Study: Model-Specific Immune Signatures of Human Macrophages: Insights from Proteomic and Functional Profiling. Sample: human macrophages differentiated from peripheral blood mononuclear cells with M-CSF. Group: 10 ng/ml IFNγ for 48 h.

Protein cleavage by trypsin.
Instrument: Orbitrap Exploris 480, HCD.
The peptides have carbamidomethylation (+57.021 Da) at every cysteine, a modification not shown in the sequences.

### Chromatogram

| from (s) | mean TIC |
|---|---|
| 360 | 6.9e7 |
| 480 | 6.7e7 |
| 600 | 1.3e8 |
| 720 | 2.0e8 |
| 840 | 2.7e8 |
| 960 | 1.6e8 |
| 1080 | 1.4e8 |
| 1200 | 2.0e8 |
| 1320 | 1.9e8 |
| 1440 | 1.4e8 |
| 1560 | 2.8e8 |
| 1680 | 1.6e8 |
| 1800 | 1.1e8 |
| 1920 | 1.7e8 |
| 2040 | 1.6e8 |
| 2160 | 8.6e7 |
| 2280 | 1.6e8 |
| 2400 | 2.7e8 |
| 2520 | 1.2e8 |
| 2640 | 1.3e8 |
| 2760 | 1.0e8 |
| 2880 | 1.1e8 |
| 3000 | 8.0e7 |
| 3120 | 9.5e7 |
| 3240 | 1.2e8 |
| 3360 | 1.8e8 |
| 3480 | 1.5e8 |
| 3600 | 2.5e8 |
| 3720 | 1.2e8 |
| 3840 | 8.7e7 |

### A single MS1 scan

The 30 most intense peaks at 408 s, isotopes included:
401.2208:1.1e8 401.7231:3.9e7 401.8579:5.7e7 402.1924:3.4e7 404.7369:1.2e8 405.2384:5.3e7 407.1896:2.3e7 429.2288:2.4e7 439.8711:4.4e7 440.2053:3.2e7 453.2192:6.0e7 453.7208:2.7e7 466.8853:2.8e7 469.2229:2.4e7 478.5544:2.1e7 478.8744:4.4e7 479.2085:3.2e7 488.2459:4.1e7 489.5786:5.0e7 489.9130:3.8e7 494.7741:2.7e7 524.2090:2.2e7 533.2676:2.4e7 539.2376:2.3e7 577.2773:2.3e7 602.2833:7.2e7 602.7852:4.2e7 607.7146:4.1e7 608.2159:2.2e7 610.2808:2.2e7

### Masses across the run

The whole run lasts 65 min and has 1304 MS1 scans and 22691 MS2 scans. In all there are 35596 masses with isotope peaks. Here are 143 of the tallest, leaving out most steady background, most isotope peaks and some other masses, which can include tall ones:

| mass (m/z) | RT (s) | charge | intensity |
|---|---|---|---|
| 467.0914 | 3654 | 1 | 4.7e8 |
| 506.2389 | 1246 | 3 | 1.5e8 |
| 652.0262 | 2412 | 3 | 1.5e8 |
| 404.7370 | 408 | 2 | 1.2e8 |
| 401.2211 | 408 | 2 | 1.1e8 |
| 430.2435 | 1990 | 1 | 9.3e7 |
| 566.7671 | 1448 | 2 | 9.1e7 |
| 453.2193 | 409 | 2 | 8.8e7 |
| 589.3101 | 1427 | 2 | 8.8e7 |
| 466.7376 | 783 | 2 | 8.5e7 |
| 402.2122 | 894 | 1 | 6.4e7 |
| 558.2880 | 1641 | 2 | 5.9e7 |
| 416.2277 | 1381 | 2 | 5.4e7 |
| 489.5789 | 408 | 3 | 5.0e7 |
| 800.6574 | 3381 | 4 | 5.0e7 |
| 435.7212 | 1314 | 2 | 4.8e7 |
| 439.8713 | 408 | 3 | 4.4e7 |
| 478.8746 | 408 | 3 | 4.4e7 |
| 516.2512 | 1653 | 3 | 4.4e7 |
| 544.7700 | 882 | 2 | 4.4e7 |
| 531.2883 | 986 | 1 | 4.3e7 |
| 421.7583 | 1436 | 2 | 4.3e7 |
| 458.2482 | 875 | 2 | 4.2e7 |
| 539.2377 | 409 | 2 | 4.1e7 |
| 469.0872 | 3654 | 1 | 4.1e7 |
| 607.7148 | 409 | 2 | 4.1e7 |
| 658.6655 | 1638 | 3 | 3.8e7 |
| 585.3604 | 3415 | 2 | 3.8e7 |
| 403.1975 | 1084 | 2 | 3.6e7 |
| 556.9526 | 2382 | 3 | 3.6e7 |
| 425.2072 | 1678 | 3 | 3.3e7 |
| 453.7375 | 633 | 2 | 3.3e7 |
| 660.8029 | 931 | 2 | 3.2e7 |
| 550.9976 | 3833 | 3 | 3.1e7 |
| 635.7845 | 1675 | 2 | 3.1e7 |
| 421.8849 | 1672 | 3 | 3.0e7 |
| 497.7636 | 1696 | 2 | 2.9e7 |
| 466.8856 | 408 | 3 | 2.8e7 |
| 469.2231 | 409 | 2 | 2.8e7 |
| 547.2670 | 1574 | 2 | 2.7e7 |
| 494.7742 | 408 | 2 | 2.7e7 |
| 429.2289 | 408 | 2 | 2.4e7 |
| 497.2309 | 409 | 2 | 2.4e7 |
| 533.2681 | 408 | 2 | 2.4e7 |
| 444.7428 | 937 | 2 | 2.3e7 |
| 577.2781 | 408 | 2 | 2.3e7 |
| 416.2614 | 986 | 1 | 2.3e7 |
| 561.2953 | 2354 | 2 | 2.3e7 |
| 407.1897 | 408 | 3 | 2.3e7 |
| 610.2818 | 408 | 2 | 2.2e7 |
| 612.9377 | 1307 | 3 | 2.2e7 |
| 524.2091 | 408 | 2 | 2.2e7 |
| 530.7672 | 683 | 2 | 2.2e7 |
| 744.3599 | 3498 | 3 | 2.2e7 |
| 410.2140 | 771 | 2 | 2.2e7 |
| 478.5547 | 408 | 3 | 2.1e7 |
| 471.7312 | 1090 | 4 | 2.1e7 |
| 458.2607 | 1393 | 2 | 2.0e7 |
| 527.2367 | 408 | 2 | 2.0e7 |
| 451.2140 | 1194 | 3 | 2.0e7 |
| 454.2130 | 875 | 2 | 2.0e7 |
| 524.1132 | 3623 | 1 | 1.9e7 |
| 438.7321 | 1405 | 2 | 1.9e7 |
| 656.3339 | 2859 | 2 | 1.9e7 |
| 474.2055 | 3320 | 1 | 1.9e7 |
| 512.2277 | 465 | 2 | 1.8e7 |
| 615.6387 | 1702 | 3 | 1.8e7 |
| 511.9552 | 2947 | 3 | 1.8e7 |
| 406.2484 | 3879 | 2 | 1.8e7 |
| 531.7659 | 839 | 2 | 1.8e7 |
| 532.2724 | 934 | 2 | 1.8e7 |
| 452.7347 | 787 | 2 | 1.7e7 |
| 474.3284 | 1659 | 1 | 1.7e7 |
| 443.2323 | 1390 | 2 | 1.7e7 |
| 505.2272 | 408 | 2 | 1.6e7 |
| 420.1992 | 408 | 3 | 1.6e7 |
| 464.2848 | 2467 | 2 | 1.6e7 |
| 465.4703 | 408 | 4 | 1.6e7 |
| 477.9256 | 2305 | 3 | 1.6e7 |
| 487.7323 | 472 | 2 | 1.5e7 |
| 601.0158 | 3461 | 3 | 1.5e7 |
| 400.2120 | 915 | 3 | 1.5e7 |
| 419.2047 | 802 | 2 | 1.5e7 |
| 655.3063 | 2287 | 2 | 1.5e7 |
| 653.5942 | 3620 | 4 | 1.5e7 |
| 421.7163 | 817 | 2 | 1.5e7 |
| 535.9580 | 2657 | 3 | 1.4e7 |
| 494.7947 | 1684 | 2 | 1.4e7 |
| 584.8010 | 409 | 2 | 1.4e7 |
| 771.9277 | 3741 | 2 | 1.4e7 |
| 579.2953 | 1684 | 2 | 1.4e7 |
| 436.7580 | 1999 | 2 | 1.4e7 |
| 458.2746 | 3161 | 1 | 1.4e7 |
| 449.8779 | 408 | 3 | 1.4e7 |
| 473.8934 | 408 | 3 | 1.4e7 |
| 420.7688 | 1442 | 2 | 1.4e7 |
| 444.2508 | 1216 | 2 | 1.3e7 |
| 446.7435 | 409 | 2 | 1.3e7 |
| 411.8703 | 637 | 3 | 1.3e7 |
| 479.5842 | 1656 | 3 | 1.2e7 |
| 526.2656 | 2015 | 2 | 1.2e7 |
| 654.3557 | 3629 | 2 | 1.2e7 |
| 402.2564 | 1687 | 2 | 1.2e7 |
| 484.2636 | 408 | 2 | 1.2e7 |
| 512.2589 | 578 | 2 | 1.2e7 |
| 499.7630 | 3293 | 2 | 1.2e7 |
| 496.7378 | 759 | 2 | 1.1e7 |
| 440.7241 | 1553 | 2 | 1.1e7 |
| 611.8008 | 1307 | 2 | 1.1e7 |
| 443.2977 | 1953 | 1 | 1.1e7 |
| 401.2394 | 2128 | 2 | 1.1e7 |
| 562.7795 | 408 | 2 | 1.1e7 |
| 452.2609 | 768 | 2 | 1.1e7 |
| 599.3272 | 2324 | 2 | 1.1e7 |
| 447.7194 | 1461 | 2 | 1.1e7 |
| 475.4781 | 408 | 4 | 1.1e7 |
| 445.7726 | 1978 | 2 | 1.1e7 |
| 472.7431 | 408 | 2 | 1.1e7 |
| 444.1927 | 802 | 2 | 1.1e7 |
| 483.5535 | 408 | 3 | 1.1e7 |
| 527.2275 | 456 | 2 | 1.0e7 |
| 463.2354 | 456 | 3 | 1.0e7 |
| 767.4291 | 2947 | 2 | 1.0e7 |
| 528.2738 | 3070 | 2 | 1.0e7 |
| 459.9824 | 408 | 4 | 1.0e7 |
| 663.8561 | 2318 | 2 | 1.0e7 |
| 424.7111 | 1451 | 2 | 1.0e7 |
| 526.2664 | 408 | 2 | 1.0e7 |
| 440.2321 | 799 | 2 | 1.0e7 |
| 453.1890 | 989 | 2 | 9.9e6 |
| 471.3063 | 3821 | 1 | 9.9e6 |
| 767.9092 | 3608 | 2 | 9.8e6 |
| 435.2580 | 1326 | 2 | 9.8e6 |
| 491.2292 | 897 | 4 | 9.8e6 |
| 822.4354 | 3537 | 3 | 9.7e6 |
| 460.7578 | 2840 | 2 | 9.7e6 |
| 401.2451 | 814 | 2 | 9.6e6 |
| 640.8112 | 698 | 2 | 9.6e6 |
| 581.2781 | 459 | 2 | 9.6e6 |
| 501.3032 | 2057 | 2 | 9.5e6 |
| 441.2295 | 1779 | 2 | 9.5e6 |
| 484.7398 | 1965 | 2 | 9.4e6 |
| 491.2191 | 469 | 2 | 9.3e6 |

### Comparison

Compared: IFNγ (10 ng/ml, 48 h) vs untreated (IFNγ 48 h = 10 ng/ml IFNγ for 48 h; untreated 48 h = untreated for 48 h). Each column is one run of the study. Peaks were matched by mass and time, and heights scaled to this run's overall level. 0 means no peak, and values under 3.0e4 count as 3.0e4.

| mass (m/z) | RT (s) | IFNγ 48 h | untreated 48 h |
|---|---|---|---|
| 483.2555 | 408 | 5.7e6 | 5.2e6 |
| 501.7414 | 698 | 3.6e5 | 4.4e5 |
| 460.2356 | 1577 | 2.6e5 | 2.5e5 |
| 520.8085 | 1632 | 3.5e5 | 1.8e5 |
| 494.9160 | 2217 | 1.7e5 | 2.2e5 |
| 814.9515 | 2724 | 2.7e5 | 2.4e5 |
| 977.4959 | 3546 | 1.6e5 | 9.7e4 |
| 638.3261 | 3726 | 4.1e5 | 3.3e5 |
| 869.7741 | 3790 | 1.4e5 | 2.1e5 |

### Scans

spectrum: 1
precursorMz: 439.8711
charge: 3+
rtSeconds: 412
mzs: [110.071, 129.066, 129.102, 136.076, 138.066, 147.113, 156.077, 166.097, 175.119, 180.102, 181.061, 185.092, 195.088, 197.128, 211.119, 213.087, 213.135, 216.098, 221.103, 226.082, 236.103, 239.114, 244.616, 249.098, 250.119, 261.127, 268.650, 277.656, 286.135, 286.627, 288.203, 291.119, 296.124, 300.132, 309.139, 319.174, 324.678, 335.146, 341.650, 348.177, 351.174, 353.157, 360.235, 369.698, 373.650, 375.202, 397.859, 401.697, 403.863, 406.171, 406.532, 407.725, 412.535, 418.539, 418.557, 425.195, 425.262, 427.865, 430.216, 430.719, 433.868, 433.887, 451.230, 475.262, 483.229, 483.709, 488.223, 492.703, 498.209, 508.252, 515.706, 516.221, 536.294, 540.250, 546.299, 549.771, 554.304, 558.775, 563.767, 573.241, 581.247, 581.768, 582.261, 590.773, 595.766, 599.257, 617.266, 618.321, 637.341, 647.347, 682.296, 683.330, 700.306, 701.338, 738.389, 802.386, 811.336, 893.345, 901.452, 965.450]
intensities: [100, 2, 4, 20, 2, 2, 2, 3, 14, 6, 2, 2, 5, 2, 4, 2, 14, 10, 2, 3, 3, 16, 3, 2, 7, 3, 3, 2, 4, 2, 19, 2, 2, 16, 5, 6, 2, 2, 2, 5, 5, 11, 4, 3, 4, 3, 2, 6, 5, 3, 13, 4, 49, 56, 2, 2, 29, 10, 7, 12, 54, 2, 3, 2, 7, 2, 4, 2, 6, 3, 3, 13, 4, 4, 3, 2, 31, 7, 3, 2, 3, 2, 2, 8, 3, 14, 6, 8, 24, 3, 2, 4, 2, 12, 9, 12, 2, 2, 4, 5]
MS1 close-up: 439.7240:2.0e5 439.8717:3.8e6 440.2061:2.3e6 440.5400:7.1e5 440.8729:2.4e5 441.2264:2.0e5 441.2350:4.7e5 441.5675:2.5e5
Match: HTNYTM[Oxidation]EHIR (firm, 99%)
Protein: Alpha-actinin-4 (ACTN4, O43707) (or a close relative)
Annotation: [(110.071, "H immonium"), (136.076, "Y immonium"), (175.119, "y1"), (211.119, "a2"), (213.135, "y3++"), (216.098, "int(TN)"), (221.103, "b2-H2O"), (239.114, "b2"), (268.650, "y4-H2O++"), (277.656, "y4++"), (288.203, "y2"), (300.132, "b5-H2O++"), (309.139, "b5++"), (319.174, "y5-CH4SO++"), (335.146, "b3-H2O"), (351.174, "y5++"), (353.157, "b3"), (369.698, "y6-CH4SO++"), (373.650, "b6-H2O++"), (401.697, "y6++"), (418.539, "prec-CH4SO+++"), (425.262, "y3"), (433.868, "prec-H2O+++"), (451.230, "y7-CH4SO++"), (483.229, "y7++"), (488.223, "a4"), (498.209, "b4-H2O"), (508.252, "y8-CH4SO++"), (515.706, "b8++"), (516.221, "b4"), (536.294, "y4-H2O"), (540.250, "y8++"), (554.304, "y4"), (558.775, "y9-CH4SO++"), (581.768, "y9-H2O++"), (582.261, "y9-NH3++"), (590.773, "y9++"), (599.257, "b5-H2O"), (617.266, "b5"), (637.341, "y5-CH4SO"), (683.330, "y5-H2O"), (700.306, "b6-CH4SO"), (701.338, "y5"), (738.389, "y6-CH4SO"), (802.386, "y6"), (893.345, "b7"), (901.452, "y7-CH4SO"), (965.450, "y7")]

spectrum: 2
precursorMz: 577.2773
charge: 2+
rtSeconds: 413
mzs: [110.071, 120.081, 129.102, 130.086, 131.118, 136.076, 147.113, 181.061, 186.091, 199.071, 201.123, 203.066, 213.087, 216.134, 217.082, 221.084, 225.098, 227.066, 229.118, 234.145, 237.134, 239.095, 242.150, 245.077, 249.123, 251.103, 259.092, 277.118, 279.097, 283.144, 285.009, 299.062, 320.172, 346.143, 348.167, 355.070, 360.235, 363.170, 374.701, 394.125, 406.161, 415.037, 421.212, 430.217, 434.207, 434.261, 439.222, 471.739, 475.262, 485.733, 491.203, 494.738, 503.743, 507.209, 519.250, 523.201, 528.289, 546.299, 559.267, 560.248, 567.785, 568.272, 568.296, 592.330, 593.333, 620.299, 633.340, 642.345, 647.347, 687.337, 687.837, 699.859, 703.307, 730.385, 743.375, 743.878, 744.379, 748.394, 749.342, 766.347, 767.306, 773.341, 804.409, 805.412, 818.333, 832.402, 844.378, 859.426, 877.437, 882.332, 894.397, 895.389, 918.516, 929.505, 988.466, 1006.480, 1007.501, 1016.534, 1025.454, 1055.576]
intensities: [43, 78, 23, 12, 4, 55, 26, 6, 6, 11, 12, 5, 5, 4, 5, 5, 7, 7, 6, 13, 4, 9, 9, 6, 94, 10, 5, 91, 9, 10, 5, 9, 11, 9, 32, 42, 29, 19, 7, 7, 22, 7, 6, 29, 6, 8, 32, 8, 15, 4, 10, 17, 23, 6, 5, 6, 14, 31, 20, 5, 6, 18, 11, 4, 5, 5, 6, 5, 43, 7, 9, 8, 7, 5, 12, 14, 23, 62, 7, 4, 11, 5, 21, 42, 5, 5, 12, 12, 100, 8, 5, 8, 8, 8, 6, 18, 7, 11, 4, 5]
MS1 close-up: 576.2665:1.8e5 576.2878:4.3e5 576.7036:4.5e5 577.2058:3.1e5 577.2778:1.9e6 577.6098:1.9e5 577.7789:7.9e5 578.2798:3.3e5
Match: FEETTADGRK (firm, 99%)
Protein: Fatty acid-binding protein 5 (FABP5, Q01469)
Annotation: [(120.081, "F immonium"), (129.102, "y1-H2O"), (130.086, "y1-NH3"), (147.113, "y1"), (249.123, "a2"), (259.092, "int(EE)"), (277.118, "b2"), (360.235, "y3"), (374.701, "y7++"), (406.161, "b3"), (430.217, "y8-H2O++"), (439.222, "y8++"), (475.262, "y4"), (494.738, "y9-H2O++"), (503.743, "y9++"), (507.209, "b4"), (528.289, "y5-H2O"), (546.299, "y5"), (568.272, "prec-H2O++"), (647.347, "y6"), (730.385, "y7-H2O"), (748.394, "y7"), (859.426, "y8-H2O"), (877.437, "y8"), (988.466, "y9-H2O"), (1006.480, "y9")]

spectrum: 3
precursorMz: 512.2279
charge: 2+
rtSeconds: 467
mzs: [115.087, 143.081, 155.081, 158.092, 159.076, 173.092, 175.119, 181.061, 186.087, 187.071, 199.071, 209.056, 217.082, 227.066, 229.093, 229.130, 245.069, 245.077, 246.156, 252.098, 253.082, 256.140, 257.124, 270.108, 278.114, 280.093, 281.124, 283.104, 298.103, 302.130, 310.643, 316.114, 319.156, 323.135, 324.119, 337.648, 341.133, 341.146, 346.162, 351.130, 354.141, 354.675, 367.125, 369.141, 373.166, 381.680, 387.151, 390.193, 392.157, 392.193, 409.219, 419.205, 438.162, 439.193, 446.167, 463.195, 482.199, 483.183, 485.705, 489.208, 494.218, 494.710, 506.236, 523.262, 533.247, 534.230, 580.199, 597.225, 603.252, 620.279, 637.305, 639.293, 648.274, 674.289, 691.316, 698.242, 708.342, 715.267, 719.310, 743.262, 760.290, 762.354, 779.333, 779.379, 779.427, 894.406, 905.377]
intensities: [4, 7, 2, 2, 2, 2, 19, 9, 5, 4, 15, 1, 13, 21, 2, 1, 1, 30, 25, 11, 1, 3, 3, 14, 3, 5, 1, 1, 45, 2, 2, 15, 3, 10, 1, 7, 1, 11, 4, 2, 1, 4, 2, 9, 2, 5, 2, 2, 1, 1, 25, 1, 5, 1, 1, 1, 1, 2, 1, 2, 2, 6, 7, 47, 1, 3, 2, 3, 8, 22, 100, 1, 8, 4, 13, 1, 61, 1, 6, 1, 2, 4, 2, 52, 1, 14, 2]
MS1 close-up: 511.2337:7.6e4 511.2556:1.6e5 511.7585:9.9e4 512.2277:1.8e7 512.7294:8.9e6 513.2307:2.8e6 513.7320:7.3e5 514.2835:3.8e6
Match: EDAANNYAR (firm, 99%)
Protein: Tubulin alpha-1B chain (TUBA1B, P68363) (or a close relative)
Annotation: [(115.087, "int(AA-CO)"), (143.081, "int(AA)"), (158.092, "y1-NH3"), (159.076, "int(DA-CO)"), (175.119, "y1"), (186.087, "int(AN)"), (187.071, "int(DA)"), (217.082, "a2"), (227.066, "b2-H2O"), (229.093, "int(NN)"), (229.130, "y2-NH3"), (245.077, "b2"), (246.156, "y2"), (257.124, "int(AAN)"), (278.114, "int(NY)"), (298.103, "b3-H2O"), (310.643, "y5-NH3++"), (316.114, "b3"), (319.156, "y5++"), (346.162, "y6-NH3++"), (354.675, "y6++"), (369.141, "b4-H2O"), (381.680, "y7-NH3++"), (387.151, "b4"), (390.193, "y7++"), (392.157, "int(NNY)"), (392.193, "y3-NH3"), (409.219, "y3"), (439.193, "y8-NH3++"), (463.195, "int(ANNY)"), (483.183, "b5-H2O"), (506.236, "y4-NH3"), (523.262, "y4"), (597.225, "b6-H2O"), (620.279, "y5-NH3"), (637.305, "y5"), (691.316, "y6-NH3"), (708.342, "y6"), (760.290, "b7-H2O"), (762.354, "y7-NH3"), (779.379, "y7"), (894.406, "y8")]

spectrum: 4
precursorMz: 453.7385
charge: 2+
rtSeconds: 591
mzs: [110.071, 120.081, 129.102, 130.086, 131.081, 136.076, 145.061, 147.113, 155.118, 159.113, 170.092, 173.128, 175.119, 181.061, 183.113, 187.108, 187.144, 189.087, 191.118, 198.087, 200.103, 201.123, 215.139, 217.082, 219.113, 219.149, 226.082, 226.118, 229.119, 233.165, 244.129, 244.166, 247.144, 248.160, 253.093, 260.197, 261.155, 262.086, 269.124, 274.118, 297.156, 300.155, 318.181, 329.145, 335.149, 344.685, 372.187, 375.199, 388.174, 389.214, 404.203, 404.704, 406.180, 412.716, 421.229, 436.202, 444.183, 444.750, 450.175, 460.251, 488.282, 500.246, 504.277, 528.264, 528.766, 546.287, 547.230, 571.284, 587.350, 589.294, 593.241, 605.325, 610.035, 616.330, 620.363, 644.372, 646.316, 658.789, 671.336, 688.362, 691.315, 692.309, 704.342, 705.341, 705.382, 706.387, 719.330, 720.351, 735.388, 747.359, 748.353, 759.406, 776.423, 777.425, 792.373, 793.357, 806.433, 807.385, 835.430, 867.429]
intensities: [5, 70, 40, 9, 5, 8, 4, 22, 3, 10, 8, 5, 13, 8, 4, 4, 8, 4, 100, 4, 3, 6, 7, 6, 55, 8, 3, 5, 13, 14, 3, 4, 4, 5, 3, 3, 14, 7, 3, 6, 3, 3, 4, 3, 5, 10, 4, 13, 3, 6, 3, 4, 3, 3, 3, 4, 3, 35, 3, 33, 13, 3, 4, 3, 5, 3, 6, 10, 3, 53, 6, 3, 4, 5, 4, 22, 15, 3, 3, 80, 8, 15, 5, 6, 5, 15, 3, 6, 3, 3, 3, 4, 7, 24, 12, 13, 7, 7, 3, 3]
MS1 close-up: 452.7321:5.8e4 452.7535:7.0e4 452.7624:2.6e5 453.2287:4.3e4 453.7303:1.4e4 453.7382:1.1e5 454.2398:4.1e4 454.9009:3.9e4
Match: AFVEAQNK (firm, 99%)
Protein: Prolyl endopeptidase (PREP, P48147)
Annotation: [(120.081, "F immonium"), (129.102, "y1-H2O"), (130.086, "y1-NH3"), (147.113, "y1"), (191.118, "a2"), (200.103, "int(AQ)"), (201.123, "int(VE-CO)"), (219.113, "b2"), (219.149, "int(FV-CO)"), (229.119, "int(VE)"), (244.129, "y2-NH3"), (247.144, "int(FV)"), (261.155, "y2"), (300.155, "int(VEA)"), (318.181, "b3"), (329.145, "int(EAQ)"), (344.685, "y6++"), (372.187, "y3-NH3"), (389.214, "y3"), (460.251, "y4"), (500.246, "b5-H2O"), (571.284, "y5-H2O"), (589.294, "y5"), (646.316, "b6"), (671.336, "y6-NH3"), (688.362, "y6"), (835.430, "y7")]

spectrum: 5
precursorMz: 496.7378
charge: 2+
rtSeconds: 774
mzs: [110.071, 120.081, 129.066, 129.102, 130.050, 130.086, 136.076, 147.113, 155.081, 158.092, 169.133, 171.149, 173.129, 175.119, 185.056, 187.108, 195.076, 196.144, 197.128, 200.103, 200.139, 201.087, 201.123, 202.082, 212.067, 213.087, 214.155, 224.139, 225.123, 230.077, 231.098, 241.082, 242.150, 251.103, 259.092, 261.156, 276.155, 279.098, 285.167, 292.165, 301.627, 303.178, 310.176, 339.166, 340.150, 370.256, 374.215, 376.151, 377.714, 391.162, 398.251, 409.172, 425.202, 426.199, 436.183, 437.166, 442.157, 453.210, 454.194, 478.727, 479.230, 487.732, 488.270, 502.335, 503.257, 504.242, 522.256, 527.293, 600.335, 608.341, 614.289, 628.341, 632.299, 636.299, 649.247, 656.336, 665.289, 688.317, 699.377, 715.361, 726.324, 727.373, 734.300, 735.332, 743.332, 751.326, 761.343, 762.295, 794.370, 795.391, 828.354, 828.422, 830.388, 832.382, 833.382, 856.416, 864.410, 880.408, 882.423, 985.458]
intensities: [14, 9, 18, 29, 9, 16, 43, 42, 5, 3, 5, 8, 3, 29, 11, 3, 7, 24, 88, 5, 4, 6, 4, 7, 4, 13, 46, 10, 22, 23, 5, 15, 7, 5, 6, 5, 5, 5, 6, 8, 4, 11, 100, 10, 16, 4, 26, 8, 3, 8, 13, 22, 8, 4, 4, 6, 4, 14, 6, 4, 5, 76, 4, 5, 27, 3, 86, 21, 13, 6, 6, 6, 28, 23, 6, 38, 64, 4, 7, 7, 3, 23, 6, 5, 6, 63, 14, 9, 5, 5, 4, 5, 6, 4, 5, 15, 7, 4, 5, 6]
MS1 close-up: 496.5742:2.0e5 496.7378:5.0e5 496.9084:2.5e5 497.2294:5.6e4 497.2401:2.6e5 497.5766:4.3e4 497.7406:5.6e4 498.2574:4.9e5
Match: QIDNPDYK (firm, 99%)
Protein: Calreticulin (CALR, P27797)
Annotation: [(129.102, "y1-H2O"), (130.086, "y1-NH3"), (136.076, "Y immonium"), (147.113, "y1"), (202.082, "int(DN-CO)"), (213.087, "int(PD)"), (214.155, "a2"), (224.139, "b2-H2O"), (225.123, "b2-NH3"), (230.077, "int(DN)"), (242.150, "b2"), (251.103, "int(DY-CO)"), (279.098, "int(DY)"), (292.165, "y2-H2O"), (310.176, "y2"), (339.166, "b3-H2O"), (340.150, "b3-NH3"), (376.151, "int(PDY)"), (425.202, "y3"), (442.157, "int(DNPD)"), (453.210, "b4-H2O"), (454.194, "b4-NH3"), (487.732, "prec-H2O++"), (504.242, "y4-H2O"), (522.256, "y4"), (636.299, "y5"), (665.289, "b6-H2O"), (734.300, "y6-NH3"), (751.326, "y6"), (828.354, "b7-H2O"), (864.410, "y7")]
Looks chimeric with: RQLEEAEEEAQR, 3+, precursor 496.57. Ions: y1 175.119, b2 285.167, y2 303.178, y3 374.215, b3 398.251, y4 503.257, b4 527.293, y5 632.299, b5 656.336, b6 727.373, y6 761.343, y7 832.382, b7 856.416, b8 985.458

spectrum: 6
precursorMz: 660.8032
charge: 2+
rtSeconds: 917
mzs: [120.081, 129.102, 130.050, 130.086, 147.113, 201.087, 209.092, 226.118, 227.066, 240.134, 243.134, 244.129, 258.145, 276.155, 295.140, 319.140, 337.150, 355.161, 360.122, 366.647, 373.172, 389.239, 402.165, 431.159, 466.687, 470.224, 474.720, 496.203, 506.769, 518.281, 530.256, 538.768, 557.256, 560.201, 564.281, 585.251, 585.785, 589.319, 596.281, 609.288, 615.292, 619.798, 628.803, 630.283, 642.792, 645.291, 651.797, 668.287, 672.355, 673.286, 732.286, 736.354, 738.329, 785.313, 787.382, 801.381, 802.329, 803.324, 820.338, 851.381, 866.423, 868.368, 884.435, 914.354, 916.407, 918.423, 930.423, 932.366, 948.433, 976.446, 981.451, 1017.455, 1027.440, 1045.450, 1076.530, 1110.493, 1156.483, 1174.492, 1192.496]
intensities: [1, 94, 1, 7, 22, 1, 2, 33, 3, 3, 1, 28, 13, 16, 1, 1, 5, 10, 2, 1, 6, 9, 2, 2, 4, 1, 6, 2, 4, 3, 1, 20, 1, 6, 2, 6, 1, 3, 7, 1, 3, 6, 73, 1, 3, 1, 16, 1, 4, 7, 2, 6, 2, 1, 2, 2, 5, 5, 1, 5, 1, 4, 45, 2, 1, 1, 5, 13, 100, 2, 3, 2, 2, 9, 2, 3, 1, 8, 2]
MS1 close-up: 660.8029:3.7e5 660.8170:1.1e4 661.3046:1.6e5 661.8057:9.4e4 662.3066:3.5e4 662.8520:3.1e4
Match: [Acetyl]-SDKPDM[Oxidation]AEIEK (firm, 99%)
Protein: Thymosin beta-4 (TMSB4X, P62328)
Annotation: [(129.102, "y1-H2O"), (130.050, "b1"), (130.086, "y1-NH3"), (147.113, "y1"), (201.087, "int(AE)"), (227.066, "b2-H2O"), (243.134, "int(EI)"), (244.129, "int(DK)"), (258.145, "y2-H2O"), (276.155, "y2"), (355.161, "b3-H2O"), (360.122, "int(PDM[Oxidation])"), (366.647, "b6++"), (373.172, "b3"), (389.239, "y3"), (402.165, "b7++"), (431.159, "int(PDM[Oxidation]A)"), (466.687, "b8++"), (470.224, "b4"), (474.720, "y8++"), (506.769, "y9-CH4SO++"), (518.281, "y4"), (530.256, "y9-NH3++"), (538.768, "y9++"), (557.256, "a5"), (560.201, "int(PDM[Oxidation]AE)"), (564.281, "y10-CH4SO++"), (585.251, "b5"), (589.319, "y5"), (596.281, "y10++"), (628.803, "prec-CH4SO++"), (651.797, "prec-H2O++"), (668.287, "b6-CH4SO"), (672.355, "y6-CH4SO"), (673.286, "int(PDM[Oxidation]AEI)"), (732.286, "b6"), (736.354, "y6"), (785.313, "b7-H2O"), (787.382, "y7-CH4SO"), (803.324, "b7"), (851.381, "y7"), (868.368, "b8-CH4SO"), (884.435, "y8-CH4SO"), (914.354, "b8-H2O"), (930.423, "y8-H2O"), (932.366, "b8"), (948.433, "y8"), (981.451, "b9-CH4SO"), (1017.455, "a9"), (1027.440, "b9-H2O"), (1045.450, "b9"), (1076.530, "y9"), (1110.493, "b10-CH4SO"), (1156.483, "b10-H2O"), (1174.492, "b10")]

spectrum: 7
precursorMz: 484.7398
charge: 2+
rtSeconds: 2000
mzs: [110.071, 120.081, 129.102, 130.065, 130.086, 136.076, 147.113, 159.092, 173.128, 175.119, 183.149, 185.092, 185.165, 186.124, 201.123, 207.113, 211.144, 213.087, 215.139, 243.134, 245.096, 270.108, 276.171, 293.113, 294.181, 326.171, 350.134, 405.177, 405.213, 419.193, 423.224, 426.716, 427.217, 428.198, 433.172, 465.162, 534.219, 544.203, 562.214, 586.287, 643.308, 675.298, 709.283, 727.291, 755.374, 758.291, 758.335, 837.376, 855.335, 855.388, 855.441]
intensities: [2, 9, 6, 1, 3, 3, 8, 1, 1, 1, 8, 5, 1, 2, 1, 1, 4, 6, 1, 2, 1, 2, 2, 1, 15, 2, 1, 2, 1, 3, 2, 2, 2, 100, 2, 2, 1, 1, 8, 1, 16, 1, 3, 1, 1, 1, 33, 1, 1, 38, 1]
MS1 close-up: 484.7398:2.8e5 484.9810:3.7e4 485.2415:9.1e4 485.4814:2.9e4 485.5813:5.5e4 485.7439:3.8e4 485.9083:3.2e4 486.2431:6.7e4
Match: LPDGYEFK (firm, 99%)
Protein: Galectin-1 (LGALS1, P09382)
Annotation: [(120.081, "F immonium"), (129.102, "y1-H2O"), (130.086, "y1-NH3"), (136.076, "Y immonium"), (147.113, "y1"), (183.149, "a2"), (185.092, "int(PD-CO)"), (211.144, "b2"), (213.087, "int(PD)"), (270.108, "int(PDG)"), (276.171, "y2-H2O"), (293.113, "int(YE)"), (294.181, "y2"), (326.171, "b3"), (350.134, "int(GYE)"), (405.213, "y3-H2O"), (419.193, "y7-H2O++"), (423.224, "y3"), (428.198, "y7++"), (433.172, "int(PDGY)"), (465.162, "int(DGYE)"), (562.214, "int(PDGYE)"), (586.287, "y4"), (643.308, "y5"), (675.298, "b6"), (709.283, "int(PDGYEF)"), (758.335, "y6"), (837.376, "y7-H2O"), (855.388, "y7")]

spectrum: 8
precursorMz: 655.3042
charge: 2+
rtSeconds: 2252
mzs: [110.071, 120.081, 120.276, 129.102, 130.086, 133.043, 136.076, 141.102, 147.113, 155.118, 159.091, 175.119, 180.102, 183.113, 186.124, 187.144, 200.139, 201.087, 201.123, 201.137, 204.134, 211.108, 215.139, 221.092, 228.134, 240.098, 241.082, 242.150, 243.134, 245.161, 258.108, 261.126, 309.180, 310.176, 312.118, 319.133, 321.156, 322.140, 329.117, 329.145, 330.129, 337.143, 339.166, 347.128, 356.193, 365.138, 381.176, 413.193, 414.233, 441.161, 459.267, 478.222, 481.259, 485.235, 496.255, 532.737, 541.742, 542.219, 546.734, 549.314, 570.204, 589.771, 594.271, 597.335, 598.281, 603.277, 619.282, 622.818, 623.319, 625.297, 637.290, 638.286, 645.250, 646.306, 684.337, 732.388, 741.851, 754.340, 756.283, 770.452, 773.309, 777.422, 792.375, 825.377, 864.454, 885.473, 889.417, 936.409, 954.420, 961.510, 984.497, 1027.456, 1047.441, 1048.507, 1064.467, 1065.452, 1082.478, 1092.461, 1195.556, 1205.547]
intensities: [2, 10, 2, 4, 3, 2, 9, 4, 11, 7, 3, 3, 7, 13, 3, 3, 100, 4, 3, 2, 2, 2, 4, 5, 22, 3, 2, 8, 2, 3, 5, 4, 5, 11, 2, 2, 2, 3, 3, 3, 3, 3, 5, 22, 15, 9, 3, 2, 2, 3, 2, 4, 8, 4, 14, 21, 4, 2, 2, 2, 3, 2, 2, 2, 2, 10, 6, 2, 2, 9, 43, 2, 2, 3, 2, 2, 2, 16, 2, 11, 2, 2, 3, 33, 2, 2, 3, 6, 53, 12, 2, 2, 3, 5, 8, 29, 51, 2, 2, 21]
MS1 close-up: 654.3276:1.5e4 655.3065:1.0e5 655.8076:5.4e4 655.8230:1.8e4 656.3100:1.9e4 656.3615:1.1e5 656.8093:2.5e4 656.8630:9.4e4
Match: NLQEAEEWYK (firm, 99%)
Protein: Vimentin (VIM, P08670) (or a close relative)
Annotation: [(129.102, "y1-H2O"), (130.086, "y1-NH3"), (136.076, "Y immonium"), (147.113, "y1"), (159.091, "W immonium"), (200.139, "a2"), (201.087, "int(EA)"), (211.108, "b2-NH3"), (228.134, "b2"), (240.098, "int(QE-H2O)"), (242.150, "int(LQ)"), (258.108, "int(QE)"), (310.176, "y2"), (312.118, "int(EAE-H2O)"), (329.145, "int(QEA)"), (330.129, "int(EAE)"), (339.166, "b3-NH3"), (356.193, "b3"), (413.193, "y6++"), (485.235, "b4"), (496.255, "y3"), (532.737, "y8-H2O++"), (541.742, "y8++"), (589.771, "y9-NH3++"), (598.281, "y9++"), (625.297, "y4"), (646.306, "prec-H2O++"), (754.340, "y5"), (825.377, "y6"), (936.409, "y7-H2O"), (954.420, "y7"), (1064.467, "y8-H2O"), (1065.452, "y8-NH3"), (1082.478, "y8"), (1195.556, "y9")]
Looks chimeric with: YGEPSEVFINR, 2+, precursor 655.82. Ions: y1 175.119, b2 221.092, y4 549.314, y6 777.422, y7 864.454, y8 961.510

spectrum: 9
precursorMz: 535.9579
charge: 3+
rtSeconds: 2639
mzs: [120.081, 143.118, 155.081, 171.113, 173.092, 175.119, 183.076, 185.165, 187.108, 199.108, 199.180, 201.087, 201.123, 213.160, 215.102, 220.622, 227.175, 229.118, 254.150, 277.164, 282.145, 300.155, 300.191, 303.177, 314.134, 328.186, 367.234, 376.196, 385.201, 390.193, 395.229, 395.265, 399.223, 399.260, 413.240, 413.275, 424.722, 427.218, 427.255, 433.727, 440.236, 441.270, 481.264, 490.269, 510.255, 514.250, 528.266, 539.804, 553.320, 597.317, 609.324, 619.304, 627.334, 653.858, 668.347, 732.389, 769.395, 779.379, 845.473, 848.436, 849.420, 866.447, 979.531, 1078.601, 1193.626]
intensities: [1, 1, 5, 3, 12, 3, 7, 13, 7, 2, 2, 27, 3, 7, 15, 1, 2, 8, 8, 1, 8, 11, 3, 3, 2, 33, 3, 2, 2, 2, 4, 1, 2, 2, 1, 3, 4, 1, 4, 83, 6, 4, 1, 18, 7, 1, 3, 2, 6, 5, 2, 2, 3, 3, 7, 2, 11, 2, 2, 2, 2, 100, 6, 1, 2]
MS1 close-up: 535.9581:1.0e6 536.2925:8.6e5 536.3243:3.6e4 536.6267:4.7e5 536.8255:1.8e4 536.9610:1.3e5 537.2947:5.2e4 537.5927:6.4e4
Match: EAVLDVIPTDIHQR (firm, 99%)
Protein: Fructose-1,6-bisphosphatase 1 (FBP1, P09467)
Annotation: [(143.118, "int(AV-CO)"), (171.113, "int(AV)"), (173.092, "a2"), (175.119, "y1"), (183.076, "b2-H2O"), (185.165, "int(VL-CO)"), (187.108, "int(DV-CO)"), (199.108, "int(PT)"), (201.087, "b2"), (201.123, "int(LD-CO)"), (213.160, "int(VL)"), (215.102, "int(DV)"), (220.622, "y3++"), (229.118, "int(LD)"), (277.164, "y4++"), (282.145, "b3-H2O"), (300.155, "b3"), (303.177, "y2"), (314.134, "int(PTD)"), (328.186, "int(VLD)"), (376.196, "y6-H2O++"), (385.201, "y6++"), (395.229, "b4-H2O"), (399.223, "int(AVLD)"), (413.240, "b4"), (424.722, "y7-H2O++"), (427.218, "int(IPTD)"), (427.255, "int(VLDV)"), (433.727, "y7++"), (440.236, "y3"), (441.270, "int(LDVI)"), (481.264, "y8-H2O++"), (490.269, "y8++"), (510.255, "b5-H2O"), (528.266, "b5"), (539.804, "y9++"), (553.320, "y4"), (597.317, "y10++"), (609.324, "b6-H2O"), (627.334, "b6"), (653.858, "y11++"), (668.347, "y5"), (769.395, "y6"), (848.436, "y7-H2O"), (849.420, "y7-NH3"), (866.447, "y7"), (979.531, "y8"), (1078.601, "y9"), (1193.626, "y10")]

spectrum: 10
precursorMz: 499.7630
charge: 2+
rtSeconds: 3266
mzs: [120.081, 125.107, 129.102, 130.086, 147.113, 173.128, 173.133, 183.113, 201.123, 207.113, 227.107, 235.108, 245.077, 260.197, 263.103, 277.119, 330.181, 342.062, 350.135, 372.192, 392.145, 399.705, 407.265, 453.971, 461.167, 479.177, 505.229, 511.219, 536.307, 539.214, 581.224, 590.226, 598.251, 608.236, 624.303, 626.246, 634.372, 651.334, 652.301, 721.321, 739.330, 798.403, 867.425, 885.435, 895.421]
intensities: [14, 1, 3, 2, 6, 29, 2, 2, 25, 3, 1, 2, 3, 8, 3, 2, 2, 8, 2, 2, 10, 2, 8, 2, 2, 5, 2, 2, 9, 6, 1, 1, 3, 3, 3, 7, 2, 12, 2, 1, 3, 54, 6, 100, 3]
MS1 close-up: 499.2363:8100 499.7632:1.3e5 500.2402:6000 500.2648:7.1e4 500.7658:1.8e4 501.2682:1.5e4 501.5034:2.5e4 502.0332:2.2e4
Match: ISFDEFIK (firm, 99%)
Protein: Plastin-2 (LCP1, P13796)
Annotation: [(120.081, "F immonium"), (129.102, "y1-H2O"), (130.086, "y1-NH3"), (147.113, "y1"), (173.128, "a2"), (183.113, "b2-H2O"), (201.123, "b2"), (207.113, "int(SF-CO)"), (235.108, "int(SF)"), (245.077, "int(DE)"), (260.197, "y2"), (263.103, "int(FD)"), (277.119, "int(EF)"), (330.181, "b3-H2O"), (350.135, "int(SFD)"), (392.145, "int(FDE)"), (399.705, "y6++"), (407.265, "y3"), (479.177, "int(SFDE)"), (505.229, "int(DEFI)"), (536.307, "y4"), (539.214, "int(FDEF)"), (651.334, "y5"), (721.321, "b6-H2O"), (739.330, "b6"), (798.403, "y6"), (867.425, "y7-H2O"), (885.435, "y7")]

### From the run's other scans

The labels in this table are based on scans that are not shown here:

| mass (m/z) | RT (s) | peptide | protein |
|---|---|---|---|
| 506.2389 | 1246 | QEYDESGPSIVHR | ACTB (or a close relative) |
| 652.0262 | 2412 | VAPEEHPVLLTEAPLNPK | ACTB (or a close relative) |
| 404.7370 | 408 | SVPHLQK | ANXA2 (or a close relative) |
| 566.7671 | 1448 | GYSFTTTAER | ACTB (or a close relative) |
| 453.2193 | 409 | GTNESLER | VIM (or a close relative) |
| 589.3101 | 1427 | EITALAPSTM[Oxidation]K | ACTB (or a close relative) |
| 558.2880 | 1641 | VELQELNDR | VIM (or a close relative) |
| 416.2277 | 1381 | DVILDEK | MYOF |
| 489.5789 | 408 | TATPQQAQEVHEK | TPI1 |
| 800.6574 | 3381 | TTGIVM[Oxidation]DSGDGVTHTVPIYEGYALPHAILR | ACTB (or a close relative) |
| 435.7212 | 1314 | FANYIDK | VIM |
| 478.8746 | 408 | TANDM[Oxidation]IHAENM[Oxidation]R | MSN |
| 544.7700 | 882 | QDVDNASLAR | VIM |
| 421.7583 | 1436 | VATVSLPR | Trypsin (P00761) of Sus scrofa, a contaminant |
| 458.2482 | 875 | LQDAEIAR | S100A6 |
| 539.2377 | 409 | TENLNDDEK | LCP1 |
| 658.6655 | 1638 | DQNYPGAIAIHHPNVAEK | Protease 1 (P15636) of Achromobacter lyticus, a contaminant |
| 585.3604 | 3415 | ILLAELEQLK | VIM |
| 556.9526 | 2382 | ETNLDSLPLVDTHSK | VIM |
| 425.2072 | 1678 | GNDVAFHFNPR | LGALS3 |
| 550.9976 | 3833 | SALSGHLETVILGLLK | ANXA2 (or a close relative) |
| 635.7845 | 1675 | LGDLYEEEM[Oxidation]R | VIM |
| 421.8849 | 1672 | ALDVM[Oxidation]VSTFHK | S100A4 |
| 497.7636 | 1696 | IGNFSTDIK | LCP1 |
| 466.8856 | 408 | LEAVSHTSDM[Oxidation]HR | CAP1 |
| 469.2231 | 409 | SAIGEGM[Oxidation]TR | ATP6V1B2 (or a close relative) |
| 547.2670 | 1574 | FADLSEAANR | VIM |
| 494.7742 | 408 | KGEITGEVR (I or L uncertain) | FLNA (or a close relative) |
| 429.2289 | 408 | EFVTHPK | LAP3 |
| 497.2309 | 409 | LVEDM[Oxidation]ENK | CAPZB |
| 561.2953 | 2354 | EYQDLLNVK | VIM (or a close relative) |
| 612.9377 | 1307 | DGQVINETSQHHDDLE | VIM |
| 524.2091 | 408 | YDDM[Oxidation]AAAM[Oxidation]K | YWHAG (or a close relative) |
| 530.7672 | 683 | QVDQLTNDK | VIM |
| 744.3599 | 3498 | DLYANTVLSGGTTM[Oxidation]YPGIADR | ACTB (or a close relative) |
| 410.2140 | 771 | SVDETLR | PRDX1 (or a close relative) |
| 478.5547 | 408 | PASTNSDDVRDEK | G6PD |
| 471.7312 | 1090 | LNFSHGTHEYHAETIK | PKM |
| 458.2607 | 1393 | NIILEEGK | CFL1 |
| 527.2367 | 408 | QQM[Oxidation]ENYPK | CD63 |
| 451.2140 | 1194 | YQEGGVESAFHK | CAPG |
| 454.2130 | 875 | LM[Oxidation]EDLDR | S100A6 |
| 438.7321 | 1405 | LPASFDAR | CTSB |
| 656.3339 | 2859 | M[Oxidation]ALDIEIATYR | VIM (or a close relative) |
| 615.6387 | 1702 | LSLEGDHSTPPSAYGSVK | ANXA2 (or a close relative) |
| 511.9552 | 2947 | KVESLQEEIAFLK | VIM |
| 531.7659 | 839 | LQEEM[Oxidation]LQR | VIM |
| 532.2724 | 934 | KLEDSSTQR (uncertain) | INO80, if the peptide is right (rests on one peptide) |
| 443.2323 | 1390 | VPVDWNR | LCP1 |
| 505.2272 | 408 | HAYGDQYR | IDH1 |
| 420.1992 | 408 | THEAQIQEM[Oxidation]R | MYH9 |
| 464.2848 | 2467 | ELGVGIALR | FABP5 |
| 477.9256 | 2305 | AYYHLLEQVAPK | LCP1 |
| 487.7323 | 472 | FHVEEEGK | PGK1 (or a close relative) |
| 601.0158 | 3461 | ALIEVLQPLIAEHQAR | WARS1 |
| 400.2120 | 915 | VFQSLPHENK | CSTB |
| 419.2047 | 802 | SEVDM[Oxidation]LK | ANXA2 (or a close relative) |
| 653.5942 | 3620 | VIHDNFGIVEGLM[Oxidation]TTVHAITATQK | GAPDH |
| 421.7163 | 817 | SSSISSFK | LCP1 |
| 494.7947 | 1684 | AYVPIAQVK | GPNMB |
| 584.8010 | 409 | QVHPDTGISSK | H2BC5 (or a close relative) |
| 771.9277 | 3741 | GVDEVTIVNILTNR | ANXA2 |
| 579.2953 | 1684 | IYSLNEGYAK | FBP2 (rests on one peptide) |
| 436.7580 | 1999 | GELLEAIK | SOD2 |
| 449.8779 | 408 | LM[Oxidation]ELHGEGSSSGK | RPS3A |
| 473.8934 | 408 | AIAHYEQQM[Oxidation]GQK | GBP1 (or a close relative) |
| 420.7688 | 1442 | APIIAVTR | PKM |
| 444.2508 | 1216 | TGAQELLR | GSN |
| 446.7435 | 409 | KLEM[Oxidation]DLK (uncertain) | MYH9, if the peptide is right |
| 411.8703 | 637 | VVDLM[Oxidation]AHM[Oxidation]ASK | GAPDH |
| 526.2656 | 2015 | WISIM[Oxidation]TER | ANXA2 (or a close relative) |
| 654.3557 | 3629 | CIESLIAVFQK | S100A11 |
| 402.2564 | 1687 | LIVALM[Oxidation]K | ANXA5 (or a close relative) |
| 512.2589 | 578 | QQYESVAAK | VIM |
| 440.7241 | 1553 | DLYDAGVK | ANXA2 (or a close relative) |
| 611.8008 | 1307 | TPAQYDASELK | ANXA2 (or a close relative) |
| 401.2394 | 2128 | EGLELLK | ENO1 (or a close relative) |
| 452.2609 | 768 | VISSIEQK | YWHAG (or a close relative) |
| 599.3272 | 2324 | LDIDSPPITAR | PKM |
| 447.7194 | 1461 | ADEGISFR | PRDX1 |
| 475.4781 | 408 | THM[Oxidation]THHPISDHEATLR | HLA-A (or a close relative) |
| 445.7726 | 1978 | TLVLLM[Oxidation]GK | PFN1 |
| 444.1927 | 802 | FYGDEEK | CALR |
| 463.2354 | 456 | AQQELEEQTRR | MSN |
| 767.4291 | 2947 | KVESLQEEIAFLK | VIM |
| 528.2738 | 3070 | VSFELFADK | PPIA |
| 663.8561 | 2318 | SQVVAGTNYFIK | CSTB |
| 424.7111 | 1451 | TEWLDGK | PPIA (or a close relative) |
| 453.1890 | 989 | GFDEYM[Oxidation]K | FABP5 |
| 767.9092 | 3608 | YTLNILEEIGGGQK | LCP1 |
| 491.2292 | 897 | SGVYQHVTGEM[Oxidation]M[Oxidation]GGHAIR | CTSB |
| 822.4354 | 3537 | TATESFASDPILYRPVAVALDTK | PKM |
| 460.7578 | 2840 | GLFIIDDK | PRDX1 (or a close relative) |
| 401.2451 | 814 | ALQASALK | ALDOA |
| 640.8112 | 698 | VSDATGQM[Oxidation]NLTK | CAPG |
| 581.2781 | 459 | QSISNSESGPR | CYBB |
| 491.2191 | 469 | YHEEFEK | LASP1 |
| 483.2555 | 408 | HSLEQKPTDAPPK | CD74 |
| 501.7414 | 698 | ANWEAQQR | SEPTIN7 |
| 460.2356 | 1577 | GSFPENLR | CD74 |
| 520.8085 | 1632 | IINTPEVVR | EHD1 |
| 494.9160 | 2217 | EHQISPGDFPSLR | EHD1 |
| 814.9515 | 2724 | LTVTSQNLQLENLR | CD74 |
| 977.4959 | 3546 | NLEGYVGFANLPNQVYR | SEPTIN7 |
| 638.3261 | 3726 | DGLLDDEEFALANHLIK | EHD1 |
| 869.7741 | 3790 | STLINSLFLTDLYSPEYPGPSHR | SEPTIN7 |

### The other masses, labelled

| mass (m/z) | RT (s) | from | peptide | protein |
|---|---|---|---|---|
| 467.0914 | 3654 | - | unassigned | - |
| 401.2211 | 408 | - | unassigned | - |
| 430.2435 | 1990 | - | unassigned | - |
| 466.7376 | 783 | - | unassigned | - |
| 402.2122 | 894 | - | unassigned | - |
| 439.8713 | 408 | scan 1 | HTNYTM[Oxidation]EHIR | ACTN4 (or a close relative) |
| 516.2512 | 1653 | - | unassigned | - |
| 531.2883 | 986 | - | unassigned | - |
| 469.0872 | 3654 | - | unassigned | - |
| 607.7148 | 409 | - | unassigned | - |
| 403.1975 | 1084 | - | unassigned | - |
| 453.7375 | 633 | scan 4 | AFVEAQNK | PREP |
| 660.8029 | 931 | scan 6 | [Acetyl]-SDKPDM[Oxidation]AEIEK | TMSB4X |
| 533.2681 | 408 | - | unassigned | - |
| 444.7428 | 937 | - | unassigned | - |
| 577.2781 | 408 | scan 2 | FEETTADGRK | FABP5 |
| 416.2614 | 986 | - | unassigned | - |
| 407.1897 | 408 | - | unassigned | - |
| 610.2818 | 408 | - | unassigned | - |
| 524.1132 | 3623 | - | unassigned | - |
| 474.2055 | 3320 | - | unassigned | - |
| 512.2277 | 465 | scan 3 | EDAANNYAR | TUBA1B (or a close relative) |
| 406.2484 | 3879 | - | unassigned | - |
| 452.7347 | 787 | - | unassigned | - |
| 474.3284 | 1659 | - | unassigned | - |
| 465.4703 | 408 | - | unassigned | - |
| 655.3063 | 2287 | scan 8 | NLQEAEEWYK | VIM (or a close relative) |
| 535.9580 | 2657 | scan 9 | EAVLDVIPTDIHQR | FBP1 |
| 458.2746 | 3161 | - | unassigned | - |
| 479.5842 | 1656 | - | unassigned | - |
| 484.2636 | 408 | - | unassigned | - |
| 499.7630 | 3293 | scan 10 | ISFDEFIK | LCP1 |
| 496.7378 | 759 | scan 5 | QIDNPDYK | CALR |
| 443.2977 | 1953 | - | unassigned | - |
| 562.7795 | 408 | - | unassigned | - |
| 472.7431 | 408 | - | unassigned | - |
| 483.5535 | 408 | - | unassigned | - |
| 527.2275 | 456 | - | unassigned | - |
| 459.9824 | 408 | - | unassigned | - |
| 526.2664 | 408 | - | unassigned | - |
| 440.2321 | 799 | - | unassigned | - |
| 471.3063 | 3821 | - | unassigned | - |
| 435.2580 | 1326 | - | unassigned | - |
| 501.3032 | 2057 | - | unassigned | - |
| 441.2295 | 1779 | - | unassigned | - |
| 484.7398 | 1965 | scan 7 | LPDGYEFK | LGALS1 |

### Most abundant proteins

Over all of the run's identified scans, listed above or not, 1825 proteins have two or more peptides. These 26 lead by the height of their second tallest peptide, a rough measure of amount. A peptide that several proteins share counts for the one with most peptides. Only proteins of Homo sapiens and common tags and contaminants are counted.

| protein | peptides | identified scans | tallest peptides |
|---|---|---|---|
| Actin, cytoplasmic 1 (ACTB, P60709) | 51 | 158 | 2.8e8 1.7e8 1.5e8 |
| Vimentin (VIM, P08670) | 59 | 173 | 8.8e7 6.6e7 5.9e7 |
| Annexin A2 (ANXA2, P07355) | 30 | 66 | 1.2e8 3.1e7 1.8e7 |
| Plastin-2 (LCP1, P13796) | 41 | 74 | 4.1e7 2.9e7 1.7e7 |
| Galectin-3 (LGALS3, P17931) | 15 | 28 | 3.3e7 2.5e7 8.2e6 |
| Protein S100-A6 (S100A6, P06703) | 3 | 6 | 4.2e7 2.0e7 3.2e5 |
| Fatty acid-binding protein 5 (FABP5, Q01469) | 9 | 21 | 2.3e7 1.6e7 9.9e6 |
| Pyruvate kinase PKM (PKM, P14618) | 31 | 68 | 2.1e7 1.4e7 1.1e7 |
| Fructose-1,6-bisphosphatase 1 (FBP1, P09467) | 17 | 31 | 2.3e7 1.4e7 5.7e6 |
| Cystatin-B (CSTB, P04080) | 13 | 27 | 1.5e7 1.4e7 1.0e7 |
| Histone H2B type 1-D (H2BC5, P58876) (or a close relative) | 9 | 11 | 2.1e7 1.4e7 1.4e7 |
| Myosin-9 (MYH9, P35579) | 80 | 111 | 1.6e7 1.3e7 3.4e6 |
| Glyceraldehyde-3-phosphate dehydrogenase (GAPDH, P04406) | 21 | 53 | 1.5e7 1.3e7 1.0e7 |
| Protein S100-A11 (S100A11, P31949) | 7 | 12 | 2.0e7 1.2e7 1.1e7 |
| Alpha-enolase (ENO1, P06733) | 23 | 41 | 1.1e7 1.1e7 6.7e6 |
| Calreticulin (CALR, P27797) | 17 | 35 | 4.1e7 1.1e7 1.1e7 |
| Profilin-1 (PFN1, P07737) | 12 | 24 | 1.2e7 1.1e7 7.3e6 |
| Peroxiredoxin-1 (PRDX1, Q06830) | 14 | 22 | 2.2e7 1.1e7 9.7e6 |
| 14-3-3 protein gamma (YWHAG, P61981) | 8 | 8 | 2.2e7 1.1e7 2.5e6 |
| Moesin (MSN, P26038) | 31 | 40 | 4.4e7 1.0e7 7.6e6 |
| Peptidyl-prolyl cis-trans isomerase A (PPIA, P62937) | 9 | 20 | 1.0e7 1.0e7 7.8e6 |
| 14-3-3 protein epsilon (YWHAE, P62258) | 15 | 19 | 1.1e7 1.0e7 2.8e6 |
| Cathepsin B (CTSB, P07858) | 14 | 30 | 1.9e7 9.8e6 8.1e6 |
| Superoxide dismutase [Mn], mitochondrial (SOD2, P04179) | 16 | 44 | 1.4e7 9.7e6 7.6e6 |
| Macrophage-capping protein (CAPG, P40121) | 14 | 28 | 2.0e7 9.6e6 7.0e6 |
| Fructose-bisphosphate aldolase A (ALDOA, P04075) | 20 | 39 | 9.6e6 8.8e6 5.5e6 |

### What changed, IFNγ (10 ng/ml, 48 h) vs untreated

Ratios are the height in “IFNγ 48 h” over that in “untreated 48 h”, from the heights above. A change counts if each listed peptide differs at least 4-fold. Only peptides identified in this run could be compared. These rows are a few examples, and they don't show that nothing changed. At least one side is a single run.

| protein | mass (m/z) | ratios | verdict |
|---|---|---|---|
| EH domain-containing protein 1 (EHD1, Q9H4M9) | 638.3261, 520.8085, 494.9160 | 1.2, 1.9, 0.77 | not clearly different |
| HLA class II histocompatibility antigen gamma chain (CD74, P04233) | 483.2555, 814.9515, 460.2356 | 1.1, 1.1, 1 | not clearly different |
| Septin-7 (SEPTIN7, Q16181) | 501.7414, 977.4959, 869.7741 | 0.82, 1.6, 0.667 | not clearly different |